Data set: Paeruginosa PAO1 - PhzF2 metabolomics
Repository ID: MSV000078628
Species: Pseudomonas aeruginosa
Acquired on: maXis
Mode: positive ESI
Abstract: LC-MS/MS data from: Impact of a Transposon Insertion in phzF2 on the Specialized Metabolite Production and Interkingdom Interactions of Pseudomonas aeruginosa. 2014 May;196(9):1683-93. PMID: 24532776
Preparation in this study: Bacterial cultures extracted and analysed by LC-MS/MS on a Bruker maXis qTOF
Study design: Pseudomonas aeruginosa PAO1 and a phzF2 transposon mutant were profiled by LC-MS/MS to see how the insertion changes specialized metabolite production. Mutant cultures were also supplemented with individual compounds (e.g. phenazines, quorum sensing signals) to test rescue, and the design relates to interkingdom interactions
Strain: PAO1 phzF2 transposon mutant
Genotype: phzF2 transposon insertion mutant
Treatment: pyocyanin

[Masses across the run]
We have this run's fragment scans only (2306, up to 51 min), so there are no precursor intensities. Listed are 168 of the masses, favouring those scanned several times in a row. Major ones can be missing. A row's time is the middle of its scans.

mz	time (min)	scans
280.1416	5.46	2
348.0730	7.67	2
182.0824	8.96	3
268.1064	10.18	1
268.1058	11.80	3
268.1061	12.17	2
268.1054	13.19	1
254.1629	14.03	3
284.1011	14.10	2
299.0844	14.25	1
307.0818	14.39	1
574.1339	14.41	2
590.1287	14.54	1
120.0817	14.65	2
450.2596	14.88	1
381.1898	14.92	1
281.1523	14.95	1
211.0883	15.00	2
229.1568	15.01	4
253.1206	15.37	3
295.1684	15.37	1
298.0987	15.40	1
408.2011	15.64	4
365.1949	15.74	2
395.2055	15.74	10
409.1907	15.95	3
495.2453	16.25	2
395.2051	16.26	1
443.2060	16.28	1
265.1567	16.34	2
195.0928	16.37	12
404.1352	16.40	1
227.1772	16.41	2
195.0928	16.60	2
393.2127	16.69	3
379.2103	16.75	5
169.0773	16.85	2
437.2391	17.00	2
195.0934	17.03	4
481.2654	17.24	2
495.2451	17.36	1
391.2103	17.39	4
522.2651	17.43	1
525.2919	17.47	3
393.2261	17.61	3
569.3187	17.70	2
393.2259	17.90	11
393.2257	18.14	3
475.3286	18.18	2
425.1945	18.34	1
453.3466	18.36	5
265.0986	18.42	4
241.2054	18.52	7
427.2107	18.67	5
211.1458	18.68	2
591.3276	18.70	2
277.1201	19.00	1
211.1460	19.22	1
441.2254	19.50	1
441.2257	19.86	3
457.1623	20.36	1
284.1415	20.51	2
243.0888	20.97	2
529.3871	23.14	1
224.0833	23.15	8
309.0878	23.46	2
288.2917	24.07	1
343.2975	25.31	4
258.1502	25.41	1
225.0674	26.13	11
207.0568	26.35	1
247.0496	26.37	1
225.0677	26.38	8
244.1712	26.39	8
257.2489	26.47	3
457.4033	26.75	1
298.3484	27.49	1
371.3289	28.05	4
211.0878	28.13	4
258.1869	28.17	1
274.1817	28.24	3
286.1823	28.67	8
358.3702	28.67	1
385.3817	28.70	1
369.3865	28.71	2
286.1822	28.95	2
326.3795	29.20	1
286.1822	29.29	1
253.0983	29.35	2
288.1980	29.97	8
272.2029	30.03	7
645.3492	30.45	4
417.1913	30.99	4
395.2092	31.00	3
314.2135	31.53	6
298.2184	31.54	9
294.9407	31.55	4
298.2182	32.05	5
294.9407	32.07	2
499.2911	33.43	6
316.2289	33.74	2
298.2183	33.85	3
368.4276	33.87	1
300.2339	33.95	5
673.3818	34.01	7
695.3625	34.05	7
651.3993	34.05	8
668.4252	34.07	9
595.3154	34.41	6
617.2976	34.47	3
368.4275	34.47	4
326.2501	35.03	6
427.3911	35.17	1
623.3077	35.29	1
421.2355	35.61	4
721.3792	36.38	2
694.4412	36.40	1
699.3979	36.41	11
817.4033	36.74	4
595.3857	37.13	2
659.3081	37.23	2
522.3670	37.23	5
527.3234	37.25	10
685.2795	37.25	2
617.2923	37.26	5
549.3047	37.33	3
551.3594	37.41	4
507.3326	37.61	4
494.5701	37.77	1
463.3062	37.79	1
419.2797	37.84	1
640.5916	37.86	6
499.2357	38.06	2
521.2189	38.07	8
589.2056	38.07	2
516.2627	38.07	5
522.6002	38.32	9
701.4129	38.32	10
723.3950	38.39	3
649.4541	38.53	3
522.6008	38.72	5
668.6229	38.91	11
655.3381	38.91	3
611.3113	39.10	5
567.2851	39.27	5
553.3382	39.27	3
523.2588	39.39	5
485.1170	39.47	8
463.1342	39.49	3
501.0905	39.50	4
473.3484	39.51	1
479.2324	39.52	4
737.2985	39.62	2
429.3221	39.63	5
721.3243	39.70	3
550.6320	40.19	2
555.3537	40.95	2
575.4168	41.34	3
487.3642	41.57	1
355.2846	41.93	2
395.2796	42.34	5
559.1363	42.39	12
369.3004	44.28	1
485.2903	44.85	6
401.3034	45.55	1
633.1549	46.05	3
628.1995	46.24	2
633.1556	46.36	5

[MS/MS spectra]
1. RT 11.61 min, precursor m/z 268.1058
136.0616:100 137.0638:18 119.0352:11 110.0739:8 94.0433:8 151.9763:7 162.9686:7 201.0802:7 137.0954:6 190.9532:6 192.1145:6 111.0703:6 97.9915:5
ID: [M+H]+ of C10H13N5O4, probably Adenosine, Nc1ncnc2c1ncn2C1OC(CO)C(O)C1O. A better scan would help confirm this. (p = 0.72).
Candidates for C10H13N5O4 [M+H]+, with the chance of each:
- Adenosine, Nc1ncnc2c1ncn2C1OC(CO)C(O)C1O, p=0.72
- not listed, p=0.28
Annotated peaks:
- 119.0352: C5H3N4+ (C5H11NO4 lost)
- 136.0616: C5H6N5+ protonated adenine

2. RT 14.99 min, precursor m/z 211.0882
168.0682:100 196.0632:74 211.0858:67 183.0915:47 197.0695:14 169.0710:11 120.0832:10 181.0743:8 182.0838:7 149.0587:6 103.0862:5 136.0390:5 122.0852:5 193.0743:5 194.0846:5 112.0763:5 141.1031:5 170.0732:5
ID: Pyocyanin, C13H10N2O, [M+H]+, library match (level 2). SMILES Cn1c2cccc(=O)c-2nc2ccccc21.
Annotated peaks:
- 168.0682: C11H8N2+•
- 183.0915: C12H11N2+ (CO lost)
- 196.0632: C12H8N2O+•
- 211.0858: C13H11N2O+ precursor

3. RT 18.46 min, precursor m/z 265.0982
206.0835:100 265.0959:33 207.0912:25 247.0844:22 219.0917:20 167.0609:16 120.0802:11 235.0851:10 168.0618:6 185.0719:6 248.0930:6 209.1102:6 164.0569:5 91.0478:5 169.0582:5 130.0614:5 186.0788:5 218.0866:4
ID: [M+H]+ of C16H12N2O2, probably Perlolyrine, OCc1ccc(-c2nccc3c2[nH]c2ccccc23)o1. (p = 0.72).
Candidates for C16H12N2O2 [M+H]+, with the chance of each:
- Perlolyrine, OCc1ccc(-c2nccc3c2[nH]c2ccccc23)o1, p=0.72
- not listed, p=0.28
Annotated peaks:
- 167.0609: C11H7N2+ (C5H6O2 lost)
- 206.0835: C14H10N2+•
- 207.0912: C14H11N2+ (C2H2O2 lost)
- 219.0917: C15H11N2+ (CH2O2 lost)
- 235.0851: C15H11N2O+ (CH2O lost)
- 265.0959: C16H13N2O2+ precursor

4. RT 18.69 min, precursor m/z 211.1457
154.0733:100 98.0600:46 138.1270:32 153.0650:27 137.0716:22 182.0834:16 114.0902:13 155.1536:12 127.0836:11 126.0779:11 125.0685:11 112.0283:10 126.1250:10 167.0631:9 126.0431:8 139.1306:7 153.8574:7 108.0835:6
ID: Tentatively Cyclo(proline-leucine), CC(C)CC1NC(=O)C2CCCN2C1=O or a related isomer (C11H18N2O2, [M+H]+). (p = 0.60).
Candidates for C11H18N2O2 [M+H]+, with the chance of each:
- Cyclo(proline-leucine), CC(C)CC1NC(=O)C2CCCN2C1=O, p=0.34
- not listed, p=0.66
Annotated peaks:
- 98.0600: C5H8NO+ (C6H11NO lost)
- 114.0902: C6H12NO+ (C5H7NO lost)
- 137.0716: C7H9N2O+ (C4H10O lost)
- 138.1270: C9H16N+ (C2H3NO2 lost)
- 153.0650: C7H9N2O2+ (C4H10 lost)
- 154.0733: C7H10N2O2+•
- 155.1536: C9H19N2+ (C2O2 lost)

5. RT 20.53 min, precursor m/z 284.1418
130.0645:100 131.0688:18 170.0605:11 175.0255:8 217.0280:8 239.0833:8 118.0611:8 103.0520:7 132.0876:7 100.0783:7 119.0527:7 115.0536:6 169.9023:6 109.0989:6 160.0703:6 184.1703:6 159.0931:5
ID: cyclo(L-Trp-L-Pro), O=C1NC(Cc2c[nH]c3ccccc23)C(=O)N2CCCC12 or a close isomer (C16H17N3O2, [M+H]+). A better scan would help confirm this. (p = 0.91).
Annotated peaks:
- 115.0536: C9H7+ (C7H11N3O2 lost)
- 118.0611: C3H8N3O2+ (C13H10 lost)
- 130.0645: C9H8N+ (C7H10N2O2 lost)
- 170.0605: C11H8NO+ (C5H10N2O lost)

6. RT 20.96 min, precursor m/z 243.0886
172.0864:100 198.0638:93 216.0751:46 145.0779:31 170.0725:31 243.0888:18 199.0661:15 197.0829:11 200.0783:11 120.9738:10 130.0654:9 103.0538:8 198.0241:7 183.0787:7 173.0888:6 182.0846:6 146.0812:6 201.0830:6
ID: lumichrome, C12H10N4O2, [M+H]+, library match (level 2). SMILES Cc1cc2nc3[nH]c(=O)[nH]c(=O)c3nc2cc1C.
Annotated peaks:
- 103.0538: C8H7+ (C4H4N4O2 lost)
- 130.0654: C9H8N+ (C3H3N3O2 lost)
- 172.0864: C10H10N3+ (C2HNO2 lost)
- 197.0829: C11H9N4+ (CH2O2 lost)
- 216.0751: C11H10N3O2+ (HCN lost)
- 243.0888: C12H11N4O2+ precursor

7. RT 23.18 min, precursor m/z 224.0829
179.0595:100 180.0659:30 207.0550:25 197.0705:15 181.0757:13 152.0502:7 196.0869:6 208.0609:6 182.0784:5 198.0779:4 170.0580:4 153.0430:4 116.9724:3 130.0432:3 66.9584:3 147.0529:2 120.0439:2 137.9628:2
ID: phenazine-1-carboxamide, NC(=O)c1cccc2nc3ccccc3nc12; C13H9N3O, [M+H]+. No standard was run. (p = 0.92). Class: Diazanaphthalenes.
Candidates for C13H9N3O [M+H]+, with the chance of each:
- phenazine-1-carboxamide, NC(=O)c1cccc2nc3ccccc3nc12, p=0.92
- not listed, p=0.08
Annotated peaks:
- 152.0502: C11H6N+ (C2H4N2O lost)
- 179.0595: C12H7N2+ (CH3NO lost)
- 181.0757: C12H9N2+ (HNCO lost)
- 196.0869: C12H10N3+ (CO lost)
- 197.0705: C12H9N2O+ (HCN lost)
- 207.0550: C13H7N2O+ (NH3 lost)

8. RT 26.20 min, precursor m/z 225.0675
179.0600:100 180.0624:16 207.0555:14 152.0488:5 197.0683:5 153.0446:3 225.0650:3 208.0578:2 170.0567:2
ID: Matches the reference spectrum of phenazine-1-carboxylic acid. Formula C13H8N2O2, ion [M+H]+, structure O=C(O)c1cccc2nc3ccccc3nc12.
Annotated peaks:
- 152.0488: C11H6N+ (C2H3NO2 lost)
- 179.0600: C12H7N2+ (CH2O2 lost)
- 207.0555: C13H7N2O+ (H2O lost)
- 225.0650: C13H9N2O2+ precursor

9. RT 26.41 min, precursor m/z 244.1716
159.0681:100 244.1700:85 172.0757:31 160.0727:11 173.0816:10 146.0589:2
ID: HHQ, CCCCCCCc1cc(=O)c2ccccc2[nH]1; C16H21NO, [M+H]+. No standard was run. (p = 1.00).
Candidates for C16H21NO [M+H]+, with the chance of each:
- HHQ, CCCCCCCc1cc(=O)c2ccccc2[nH]1, p=1.00
- not listed, p=0.00
Annotated peaks:
- 159.0681: C10H9NO+•
- 172.0757: C11H10NO+ (C5H12 lost)
- 244.1700: C16H22NO+ precursor

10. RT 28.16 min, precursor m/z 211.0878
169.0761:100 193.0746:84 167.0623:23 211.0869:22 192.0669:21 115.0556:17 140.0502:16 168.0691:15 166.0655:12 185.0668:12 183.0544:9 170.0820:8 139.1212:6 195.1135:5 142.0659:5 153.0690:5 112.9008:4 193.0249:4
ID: 1-acetyl beta carboline, CC(=O)c1nccc2c1[nH]c1ccccc12; C13H10N2O, [M+H]+. No standard was run. (p = 0.93).
Candidates for C13H10N2O [M+H]+, with the chance of each:
- 1-acetyl beta carboline, CC(=O)c1nccc2c1[nH]c1ccccc12, p=0.93
- not listed, p=0.07
Annotated peaks:
- 140.0502: C10H6N+ (C3H5NO lost)
- 142.0659: C10H8N+ (C3H3NO lost)
- 153.0690: C12H9+ (CH2N2O lost)
- 166.0655: C12H8N+ (CH3NO lost)
- 169.0761: C11H9N2+ (C2H2O lost)
- 183.0544: C11H7N2O+ (C2H4 lost)
- 192.0669: C13H8N2+•
- 193.0746: C13H9N2+ (H2O lost)
- 211.0869: C13H11N2O+ precursor

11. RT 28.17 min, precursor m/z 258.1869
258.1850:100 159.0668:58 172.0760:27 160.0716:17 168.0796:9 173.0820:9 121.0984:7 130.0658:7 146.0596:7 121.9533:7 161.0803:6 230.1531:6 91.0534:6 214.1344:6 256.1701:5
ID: Tentatively 2-n-octyl-4-hydroxyquinoline, CCCCCCCCc1cc(=O)c2ccccc2[nH]1 (C17H23NO, [M+H]+). (p = 0.59).
Candidates for C17H23NO [M+H]+, with the chance of each:
- 2-n-octyl-4-hydroxyquinoline, CCCCCCCCc1cc(=O)c2ccccc2[nH]1, p=0.59
- 2-(6-methylheptyl)-1H-quinolin-4-one, CC(C)CCCCCc1cc(=O)c2ccccc2[nH]1, p=0.05
- 2-(4-methylheptyl)-1H-quinolin-4-one, CCCC(C)CCCc1cc(=O)c2ccccc2[nH]1, p=0.04
- not listed, p=0.32
Annotated peaks:
- 91.0534: C7H7+ (C10H17NO lost)
- 130.0658: C9H8N+ (C8H16O lost)
- 146.0596: C9H8NO+ (C8H16 lost)
- 159.0668: C10H9NO+•
- 172.0760: C11H10NO+ (C6H14 lost)
- 214.1344: C15H18O+•
- 230.1531: C15H20NO+ (C2H4 lost)
- 258.1850: C17H24NO+ precursor

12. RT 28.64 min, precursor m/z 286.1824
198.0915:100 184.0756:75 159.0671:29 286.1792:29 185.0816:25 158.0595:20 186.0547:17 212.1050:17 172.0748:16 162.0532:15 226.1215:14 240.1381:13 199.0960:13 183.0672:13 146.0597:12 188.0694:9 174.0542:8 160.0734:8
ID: Level 2: C18H23NO2 | [M+H]+ | CCCCCC=CCc1c(C)c(O)c2ccccc2[n+]1[O-].
Annotated peaks:
- 146.0597: C9H8NO+ (C9H16O lost)
- 158.0595: C10H8NO+ (C8H16O lost)
- 159.0671: C10H9NO+•
- 172.0748: C11H10NO+ (C7H14O lost)
- 174.0542: C10H8NO2+ (C8H16 lost)
- 183.0672: C12H9NO+•
- 184.0756: C12H10NO+ (C6H14O lost)
- 186.0547: C11H8NO2+ (C7H16 lost)
- 188.0694: C11H10NO2+ (C7H14 lost)
- 198.0915: C13H12NO+ (C5H12O lost)
- 226.1215: C15H16NO+ (C3H8O lost)
- 240.1381: C16H18NO+ (C2H6O lost)
- 286.1792: C18H24NO2+ precursor

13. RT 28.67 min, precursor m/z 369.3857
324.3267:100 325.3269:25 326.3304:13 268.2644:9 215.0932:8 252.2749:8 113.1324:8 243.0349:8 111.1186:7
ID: Likely Stearamidopropyl dimethylamine, CCCCCCCCCCCCCCCCCC(=O)NCCCN(C)C or a close isomer (C23H48N2O, [M+H]+). (p = 0.79).
Annotated peaks:
- 113.1324: C8H17+
- 268.2644: C17H34NO+ (C6H15N lost)
- 324.3267: C21H42NO+ (C2H7N lost)

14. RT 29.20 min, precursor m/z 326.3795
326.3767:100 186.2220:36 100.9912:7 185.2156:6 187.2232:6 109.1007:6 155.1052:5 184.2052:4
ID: Didecyl-dimethylammonium, CCCCCCCCCC[N+](C)(C)CCCCCCCCCC or a close isomer (C22H48N, [M]+). (p = 0.92).
Annotated peaks:
- 184.2052: C12H26N+ (C10H22 lost)
- 186.2220: C12H28N+ (C10H20 lost)
- 326.3767: C22H48N+ precursor

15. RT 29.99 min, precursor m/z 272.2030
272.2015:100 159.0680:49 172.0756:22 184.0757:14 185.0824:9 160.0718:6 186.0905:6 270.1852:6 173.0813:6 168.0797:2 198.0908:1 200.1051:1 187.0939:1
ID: Tentatively 2-Nonylquinolin-4(1h)-One, CCCCCCCCCc1cc(=O)c2ccccc2[nH]1 (C18H25NO, [M+H]+). (p = 0.65). Class: Quinolines and derivatives.
Candidates for C18H25NO [M+H]+, with the chance of each:
- 2-Nonylquinolin-4(1h)-One, CCCCCCCCCc1cc(=O)c2ccccc2[nH]1, p=0.65
- 3-methyl-2-octyl-1H-quinolin-4-one, CCCCCCCCc1[nH]c2ccccc2c(=O)c1C, p=0.04
- not listed, p=0.31
Annotated peaks:
- 159.0680: C10H9NO+•
- 172.0756: C11H10NO+ (C7H16 lost)
- 186.0905: C12H12NO+ (C6H14 lost)
- 272.2015: C18H26NO+ precursor

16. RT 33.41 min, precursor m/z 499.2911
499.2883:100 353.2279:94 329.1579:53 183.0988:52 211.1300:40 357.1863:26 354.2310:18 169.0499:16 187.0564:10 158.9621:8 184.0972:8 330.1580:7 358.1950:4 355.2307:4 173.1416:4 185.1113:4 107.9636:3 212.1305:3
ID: Tentatively CCCCCCCC(CC(=O)O)OC(=O)CC(CCCCC)OC1OC(C)C(O)C(O)C1O or a related isomer (C24H44O9, [M+Na]+). (p = 0.52).
Candidates for C24H44O9 [M+Na]+, with the chance of each:
- CCCCCCCC(CC(=O)O)OC(=O)CC(CCCCC)OC1OC(C)C(O)C(O)C1O, p=0.14
- CCCCCCCC(CC(=O)OC(CCCCC)CC(=O)O)OC1OC(C)C(O)C(O)C1O (in silico), p=0.05
- not listed, p=0.81
Annotated peaks:
- 169.0499: C8H9O4+
- 183.0988: C8H16NaO3+
- 187.0564: C6H12NaO5+
- 211.1300: C10H20NaO3+
- 353.2279: C18H34NaO5+ (C6H10O4 lost)
- 357.1863: C16H30NaO7+ (C8H14O2 lost)
- 499.2883: C24H44NaO9+ precursor

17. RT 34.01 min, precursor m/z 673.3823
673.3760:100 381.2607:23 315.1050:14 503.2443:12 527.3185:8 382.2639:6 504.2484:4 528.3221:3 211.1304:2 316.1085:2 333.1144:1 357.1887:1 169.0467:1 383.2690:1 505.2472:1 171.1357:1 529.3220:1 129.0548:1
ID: Tentatively Rha-Rha-C10-C10, CCCCCCCC(CC(=O)O)OC(=O)CC(CCCCCCC)OC1OC(C)C(O)C(O)C1OC1OC(C)C(O)C(O)C1O or a related isomer (C32H58O13, [M+Na]+). (p = 0.67). Class: Fatty Acyls.
Annotated peaks:
- 211.1304: C10H20NaO3+
- 315.1050: C12H20NaO8+
- 333.1144: C12H22NaO9+
- 503.2443: C22H40NaO11+ (C10H18O2 lost)
- 527.3185: C26H48NaO9+ (C6H10O4 lost)
- 673.3760: C32H58NaO13+ precursor

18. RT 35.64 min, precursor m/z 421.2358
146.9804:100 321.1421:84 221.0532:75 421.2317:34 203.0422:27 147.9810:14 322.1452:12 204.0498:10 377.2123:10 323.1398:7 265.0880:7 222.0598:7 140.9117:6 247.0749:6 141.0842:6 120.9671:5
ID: Putatively Tri(butoxyethyl)phosphate (C18H39O7P, [M+Na]+): CCCCOCCOP(=O)(OCCOCCCC)OCCOCCCC.
Annotated peaks:
- 321.1421: C12H27NaO6P+ (C6H12O lost)
- 421.2317: C18H39NaO7P+ precursor

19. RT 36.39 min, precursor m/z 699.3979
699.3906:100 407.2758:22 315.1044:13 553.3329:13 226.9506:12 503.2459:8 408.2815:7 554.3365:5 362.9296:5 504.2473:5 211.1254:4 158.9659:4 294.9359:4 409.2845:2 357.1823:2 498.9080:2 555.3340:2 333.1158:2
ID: Ion C34H60NaO13+, likely [M+Na]+ of C34H60O13; structure open. (p = 0.92).
Candidates for C34H60O13 [M+Na]+, with the chance of each:
- CCCCCCCC=CC(CC(=O)O)OC(=O)CC(CCCCCCC)OC1OC(C)C(O)C(O)C1OC1OC(C)C(O)C(O)C1O (in silico), p=0.19
- not listed, p=0.81
Annotated peaks:
- 315.1044: C12H20NaO8+
- 407.2758: C22H40NaO5+
- 553.3329: C28H50NaO9+ (C6H10O4 lost)
- 699.3906: C34H60NaO13+ precursor

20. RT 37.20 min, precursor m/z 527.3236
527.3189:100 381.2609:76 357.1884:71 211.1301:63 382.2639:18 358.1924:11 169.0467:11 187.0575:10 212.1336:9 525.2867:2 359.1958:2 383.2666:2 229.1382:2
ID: Likely Rha-C10-C10, CCCCCCCC(CC(=O)O)OC(=O)CC(CCCCCCC)OC1OC(C)C(O)C(O)C1O or a close isomer (C26H48O9, [M+Na]+). (p = 0.81).
Annotated peaks:
- 169.0467: C6H10NaO4+
- 187.0575: C6H12NaO5+
- 211.1301: C10H20NaO3+
- 381.2609: C20H38NaO5+ (C6H10O4 lost)
- 527.3189: C26H48NaO9+ precursor

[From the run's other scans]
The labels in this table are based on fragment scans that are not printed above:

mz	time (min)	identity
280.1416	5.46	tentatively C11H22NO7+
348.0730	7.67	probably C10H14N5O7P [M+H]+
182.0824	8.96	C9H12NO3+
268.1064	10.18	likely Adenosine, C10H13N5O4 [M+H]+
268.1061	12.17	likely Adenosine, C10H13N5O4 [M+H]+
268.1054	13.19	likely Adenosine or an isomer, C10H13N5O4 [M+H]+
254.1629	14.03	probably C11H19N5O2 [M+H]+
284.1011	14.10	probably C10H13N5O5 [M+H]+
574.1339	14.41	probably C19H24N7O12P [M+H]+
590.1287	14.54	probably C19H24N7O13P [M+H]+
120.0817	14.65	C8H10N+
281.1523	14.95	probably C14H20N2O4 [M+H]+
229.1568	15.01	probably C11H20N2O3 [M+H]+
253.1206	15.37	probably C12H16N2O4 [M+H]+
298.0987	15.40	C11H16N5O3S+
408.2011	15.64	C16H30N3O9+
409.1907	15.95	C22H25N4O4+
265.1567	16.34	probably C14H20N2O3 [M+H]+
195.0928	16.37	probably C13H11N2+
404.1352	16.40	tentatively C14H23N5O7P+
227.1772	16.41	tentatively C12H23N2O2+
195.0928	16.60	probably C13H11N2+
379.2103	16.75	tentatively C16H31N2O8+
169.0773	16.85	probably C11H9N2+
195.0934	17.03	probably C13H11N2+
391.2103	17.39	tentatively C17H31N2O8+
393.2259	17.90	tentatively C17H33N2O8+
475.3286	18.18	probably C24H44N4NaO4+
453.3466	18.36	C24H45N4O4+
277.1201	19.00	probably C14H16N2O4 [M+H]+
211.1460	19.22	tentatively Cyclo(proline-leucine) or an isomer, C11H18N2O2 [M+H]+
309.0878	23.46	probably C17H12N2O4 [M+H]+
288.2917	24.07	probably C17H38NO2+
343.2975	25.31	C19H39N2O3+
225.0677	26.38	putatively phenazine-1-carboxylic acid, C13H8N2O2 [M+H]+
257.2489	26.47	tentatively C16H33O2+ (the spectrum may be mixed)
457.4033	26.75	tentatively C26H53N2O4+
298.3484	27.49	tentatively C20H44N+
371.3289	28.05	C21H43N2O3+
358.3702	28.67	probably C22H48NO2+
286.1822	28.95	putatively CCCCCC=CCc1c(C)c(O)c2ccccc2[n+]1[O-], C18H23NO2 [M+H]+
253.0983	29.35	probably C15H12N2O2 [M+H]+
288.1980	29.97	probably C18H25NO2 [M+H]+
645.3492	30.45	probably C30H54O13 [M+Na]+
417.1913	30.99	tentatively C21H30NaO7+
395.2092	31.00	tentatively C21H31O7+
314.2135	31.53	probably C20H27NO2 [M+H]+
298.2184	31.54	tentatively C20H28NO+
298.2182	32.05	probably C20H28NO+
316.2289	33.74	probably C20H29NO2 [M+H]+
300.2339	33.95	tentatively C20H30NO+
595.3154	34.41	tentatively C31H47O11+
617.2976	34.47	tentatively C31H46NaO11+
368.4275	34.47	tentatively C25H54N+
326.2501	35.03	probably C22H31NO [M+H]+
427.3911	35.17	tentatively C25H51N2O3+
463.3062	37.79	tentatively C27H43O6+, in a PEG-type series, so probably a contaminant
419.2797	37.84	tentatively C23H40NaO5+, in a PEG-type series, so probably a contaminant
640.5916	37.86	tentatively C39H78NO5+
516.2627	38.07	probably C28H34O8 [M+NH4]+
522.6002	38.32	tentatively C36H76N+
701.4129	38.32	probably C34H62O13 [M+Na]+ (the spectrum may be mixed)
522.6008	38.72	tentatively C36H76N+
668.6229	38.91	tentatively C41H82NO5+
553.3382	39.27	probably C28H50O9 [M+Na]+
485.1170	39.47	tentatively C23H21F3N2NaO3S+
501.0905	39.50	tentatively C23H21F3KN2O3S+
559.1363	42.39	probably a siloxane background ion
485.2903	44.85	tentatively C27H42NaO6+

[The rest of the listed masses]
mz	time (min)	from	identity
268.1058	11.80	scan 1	likely Adenosine, C10H13N5O4 [M+H]+
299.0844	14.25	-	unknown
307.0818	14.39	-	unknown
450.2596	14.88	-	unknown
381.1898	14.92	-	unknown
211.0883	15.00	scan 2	putatively Pyocyanin, C13H10N2O [M+H]+
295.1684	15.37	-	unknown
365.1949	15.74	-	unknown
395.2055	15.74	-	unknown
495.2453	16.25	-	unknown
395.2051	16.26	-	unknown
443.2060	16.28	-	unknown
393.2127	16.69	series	probably a PEG-type polymer or detergent, one of a series with steps of C2H4O
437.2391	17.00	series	probably a PEG-type polymer or detergent, one of a series with steps of C2H4O
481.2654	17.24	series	probably a PEG-type polymer or detergent, one of a series with steps of C2H4O
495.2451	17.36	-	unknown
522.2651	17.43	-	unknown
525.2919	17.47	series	probably a PEG-type polymer or detergent, one of a series with steps of C2H4O
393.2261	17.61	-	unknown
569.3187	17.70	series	probably a PEG-type polymer or detergent, one of a series with steps of C2H4O
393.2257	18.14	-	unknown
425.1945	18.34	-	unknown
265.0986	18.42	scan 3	likely Perlolyrine, C16H12N2O2 [M+H]+
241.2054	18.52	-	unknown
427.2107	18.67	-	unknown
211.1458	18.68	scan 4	tentatively Cyclo(proline-leucine) or an isomer, C11H18N2O2 [M+H]+
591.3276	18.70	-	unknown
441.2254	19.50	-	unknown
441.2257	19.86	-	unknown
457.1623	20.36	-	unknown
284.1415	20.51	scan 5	likely cyclo(L-Trp-L-Pro) or an isomer, C16H17N3O2 [M+H]+
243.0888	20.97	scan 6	putatively lumichrome, C12H10N4O2 [M+H]+
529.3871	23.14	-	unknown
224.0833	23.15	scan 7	phenazine-1-carboxamide, C13H9N3O [M+H]+
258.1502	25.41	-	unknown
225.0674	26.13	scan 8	putatively phenazine-1-carboxylic acid, C13H8N2O2 [M+H]+
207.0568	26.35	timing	probably [M+H-H2O]+ of the molecule that gives 225.0677 (putatively phenazine-1-carboxylic acid)
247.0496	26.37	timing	probably [M+Na]+ of the molecule that gives 225.0677 (putatively phenazine-1-carboxylic acid)
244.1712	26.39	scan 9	HHQ, C16H21NO [M+H]+
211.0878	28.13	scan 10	1-acetyl beta carboline, C13H10N2O [M+H]+
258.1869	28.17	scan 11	tentatively 2-n-octyl-4-hydroxyquinoline, C17H23NO [M+H]+
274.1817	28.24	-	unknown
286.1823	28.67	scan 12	putatively CCCCCC=CCc1c(C)c(O)c2ccccc2[n+]1[O-], C18H23NO2 [M+H]+
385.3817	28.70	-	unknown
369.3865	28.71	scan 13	likely Stearamidopropyl dimethylamine or an isomer, C23H48N2O [M+H]+, usually a lab contaminant
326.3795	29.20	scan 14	Didecyl-dimethylammonium or an isomer, C22H48N [M]+, usually a lab contaminant
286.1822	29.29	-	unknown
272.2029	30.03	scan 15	tentatively 2-Nonylquinolin-4(1h)-One, C18H25NO [M+H]+
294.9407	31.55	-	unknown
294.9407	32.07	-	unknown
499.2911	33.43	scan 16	tentatively CCCCCCCC(CC(=O)O)OC(=O)CC(CCCCC)OC1OC(C)C(O)C(O)C1O or an isomer, C24H44O9 [M+Na]+
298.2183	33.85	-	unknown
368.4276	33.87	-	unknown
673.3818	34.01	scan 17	tentatively Rha-Rha-C10-C10 or an isomer, C32H58O13 [M+Na]+
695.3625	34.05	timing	probably [M+2Na-H]+ of the molecule that gives 673.3818 (tentatively Rha-Rha-C10-C10 or an isomer)
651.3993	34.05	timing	probably [M+H]+ of the molecule that gives 673.3818 (tentatively Rha-Rha-C10-C10 or an isomer)
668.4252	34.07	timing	probably [M+NH4]+ of the molecule that gives 673.3818 (tentatively Rha-Rha-C10-C10 or an isomer)
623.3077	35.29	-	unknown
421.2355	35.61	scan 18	putatively Tri(butoxyethyl)phosphate, C18H39O7P [M+Na]+, usually a lab contaminant
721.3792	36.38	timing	probably [M+2Na-H]+ of the molecule that gives 699.3979 (C34H60O13)
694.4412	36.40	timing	probably [M+NH4]+ of the molecule that gives 699.3979 (C34H60O13)
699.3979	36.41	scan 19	probably C34H60O13 [M+Na]+
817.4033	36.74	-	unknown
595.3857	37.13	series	probably a PEG-type polymer or detergent, one of a series with steps of C2H4O
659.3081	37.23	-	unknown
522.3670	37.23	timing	probably [M+NH4]+ of the molecule that gives 527.3234 (likely Rha-C10-C10 or an isomer)
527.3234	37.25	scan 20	likely Rha-C10-C10 or an isomer, C26H48O9 [M+Na]+
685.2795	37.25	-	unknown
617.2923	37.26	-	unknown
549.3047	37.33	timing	probably [M+2Na-H]+ of the molecule that gives 527.3234 (likely Rha-C10-C10 or an isomer)
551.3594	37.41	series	probably a PEG-type polymer or detergent, one of a series with steps of C2H4O
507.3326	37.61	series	probably a PEG-type polymer or detergent, one of a series with steps of C2H4O
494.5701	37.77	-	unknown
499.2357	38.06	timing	probably [M+H]+ of the molecule that gives 516.2627 (C28H34O8)
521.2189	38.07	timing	probably [M+Na]+ of the molecule that gives 516.2627 (C28H34O8)
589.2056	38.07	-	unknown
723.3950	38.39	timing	probably [M+2Na-H]+ of the molecule that gives 701.4129 (C34H62O13)
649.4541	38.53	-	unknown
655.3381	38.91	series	probably a PEG-type polymer or detergent, one of a series with steps of C2H4O
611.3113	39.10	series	probably a PEG-type polymer or detergent, one of a series with steps of C2H4O
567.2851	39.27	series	probably a PEG-type polymer or detergent, one of a series with steps of C2H4O
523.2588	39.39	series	probably a PEG-type polymer or detergent, one of a series with steps of C2H4O
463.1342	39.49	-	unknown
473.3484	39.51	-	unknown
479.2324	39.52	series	probably a PEG-type polymer or detergent, one of a series with steps of C2H4O
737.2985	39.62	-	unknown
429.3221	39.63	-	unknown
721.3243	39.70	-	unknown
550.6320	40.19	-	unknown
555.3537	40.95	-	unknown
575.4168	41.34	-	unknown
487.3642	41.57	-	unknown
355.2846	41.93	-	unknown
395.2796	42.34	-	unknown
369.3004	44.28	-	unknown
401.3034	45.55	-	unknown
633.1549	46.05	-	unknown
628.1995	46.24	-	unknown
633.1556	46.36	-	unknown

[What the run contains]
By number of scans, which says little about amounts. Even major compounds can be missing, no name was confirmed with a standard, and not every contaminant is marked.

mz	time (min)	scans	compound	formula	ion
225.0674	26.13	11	putatively phenazine-1-carboxylic acid	C13H8N2O2	[M+H]+
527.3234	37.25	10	likely Rha-C10-C10 or an isomer	C26H48O9	[M+Na]+
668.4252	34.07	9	tentatively Rha-Rha-C10-C10 or an isomer	C32H58O13	probably [M+NH4]+
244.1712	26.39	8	HHQ	C16H21NO	[M+H]+
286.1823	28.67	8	putatively CCCCCC=CCc1c(C)c(O)c2ccccc2[n+]1[O-]	C18H23NO2	[M+H]+
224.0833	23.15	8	phenazine-1-carboxamide	C13H9N3O	[M+H]+
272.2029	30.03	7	tentatively 2-Nonylquinolin-4(1h)-One	C18H25NO	[M+H]+
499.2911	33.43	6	tentatively CCCCCCCC(CC(=O)O)OC(=O)CC(CCCCC)OC1OC(C)C(O)C(O)C1O or an isomer	C24H44O9	[M+Na]+
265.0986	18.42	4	likely Perlolyrine	C16H12N2O2	[M+H]+
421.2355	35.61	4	putatively Tri(butoxyethyl)phosphate, usually a lab contaminant	C18H39O7P	[M+Na]+
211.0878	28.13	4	1-acetyl beta carboline	C13H10N2O	[M+H]+
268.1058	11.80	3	likely Adenosine	C10H13N5O4	[M+H]+
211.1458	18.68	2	tentatively Cyclo(proline-leucine) or an isomer	C11H18N2O2	[M+H]+
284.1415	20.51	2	likely cyclo(L-Trp-L-Pro) or an isomer	C16H17N3O2	[M+H]+
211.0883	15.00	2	putatively Pyocyanin	C13H10N2O	[M+H]+
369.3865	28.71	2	likely Stearamidopropyl dimethylamine or an isomer, usually a lab contaminant	C23H48N2O	[M+H]+
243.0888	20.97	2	putatively lumichrome	C12H10N4O2	[M+H]+
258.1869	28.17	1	tentatively 2-n-octyl-4-hydroxyquinoline	C17H23NO	[M+H]+
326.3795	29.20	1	Didecyl-dimethylammonium or an isomer, usually a lab contaminant	C22H48N	[M]+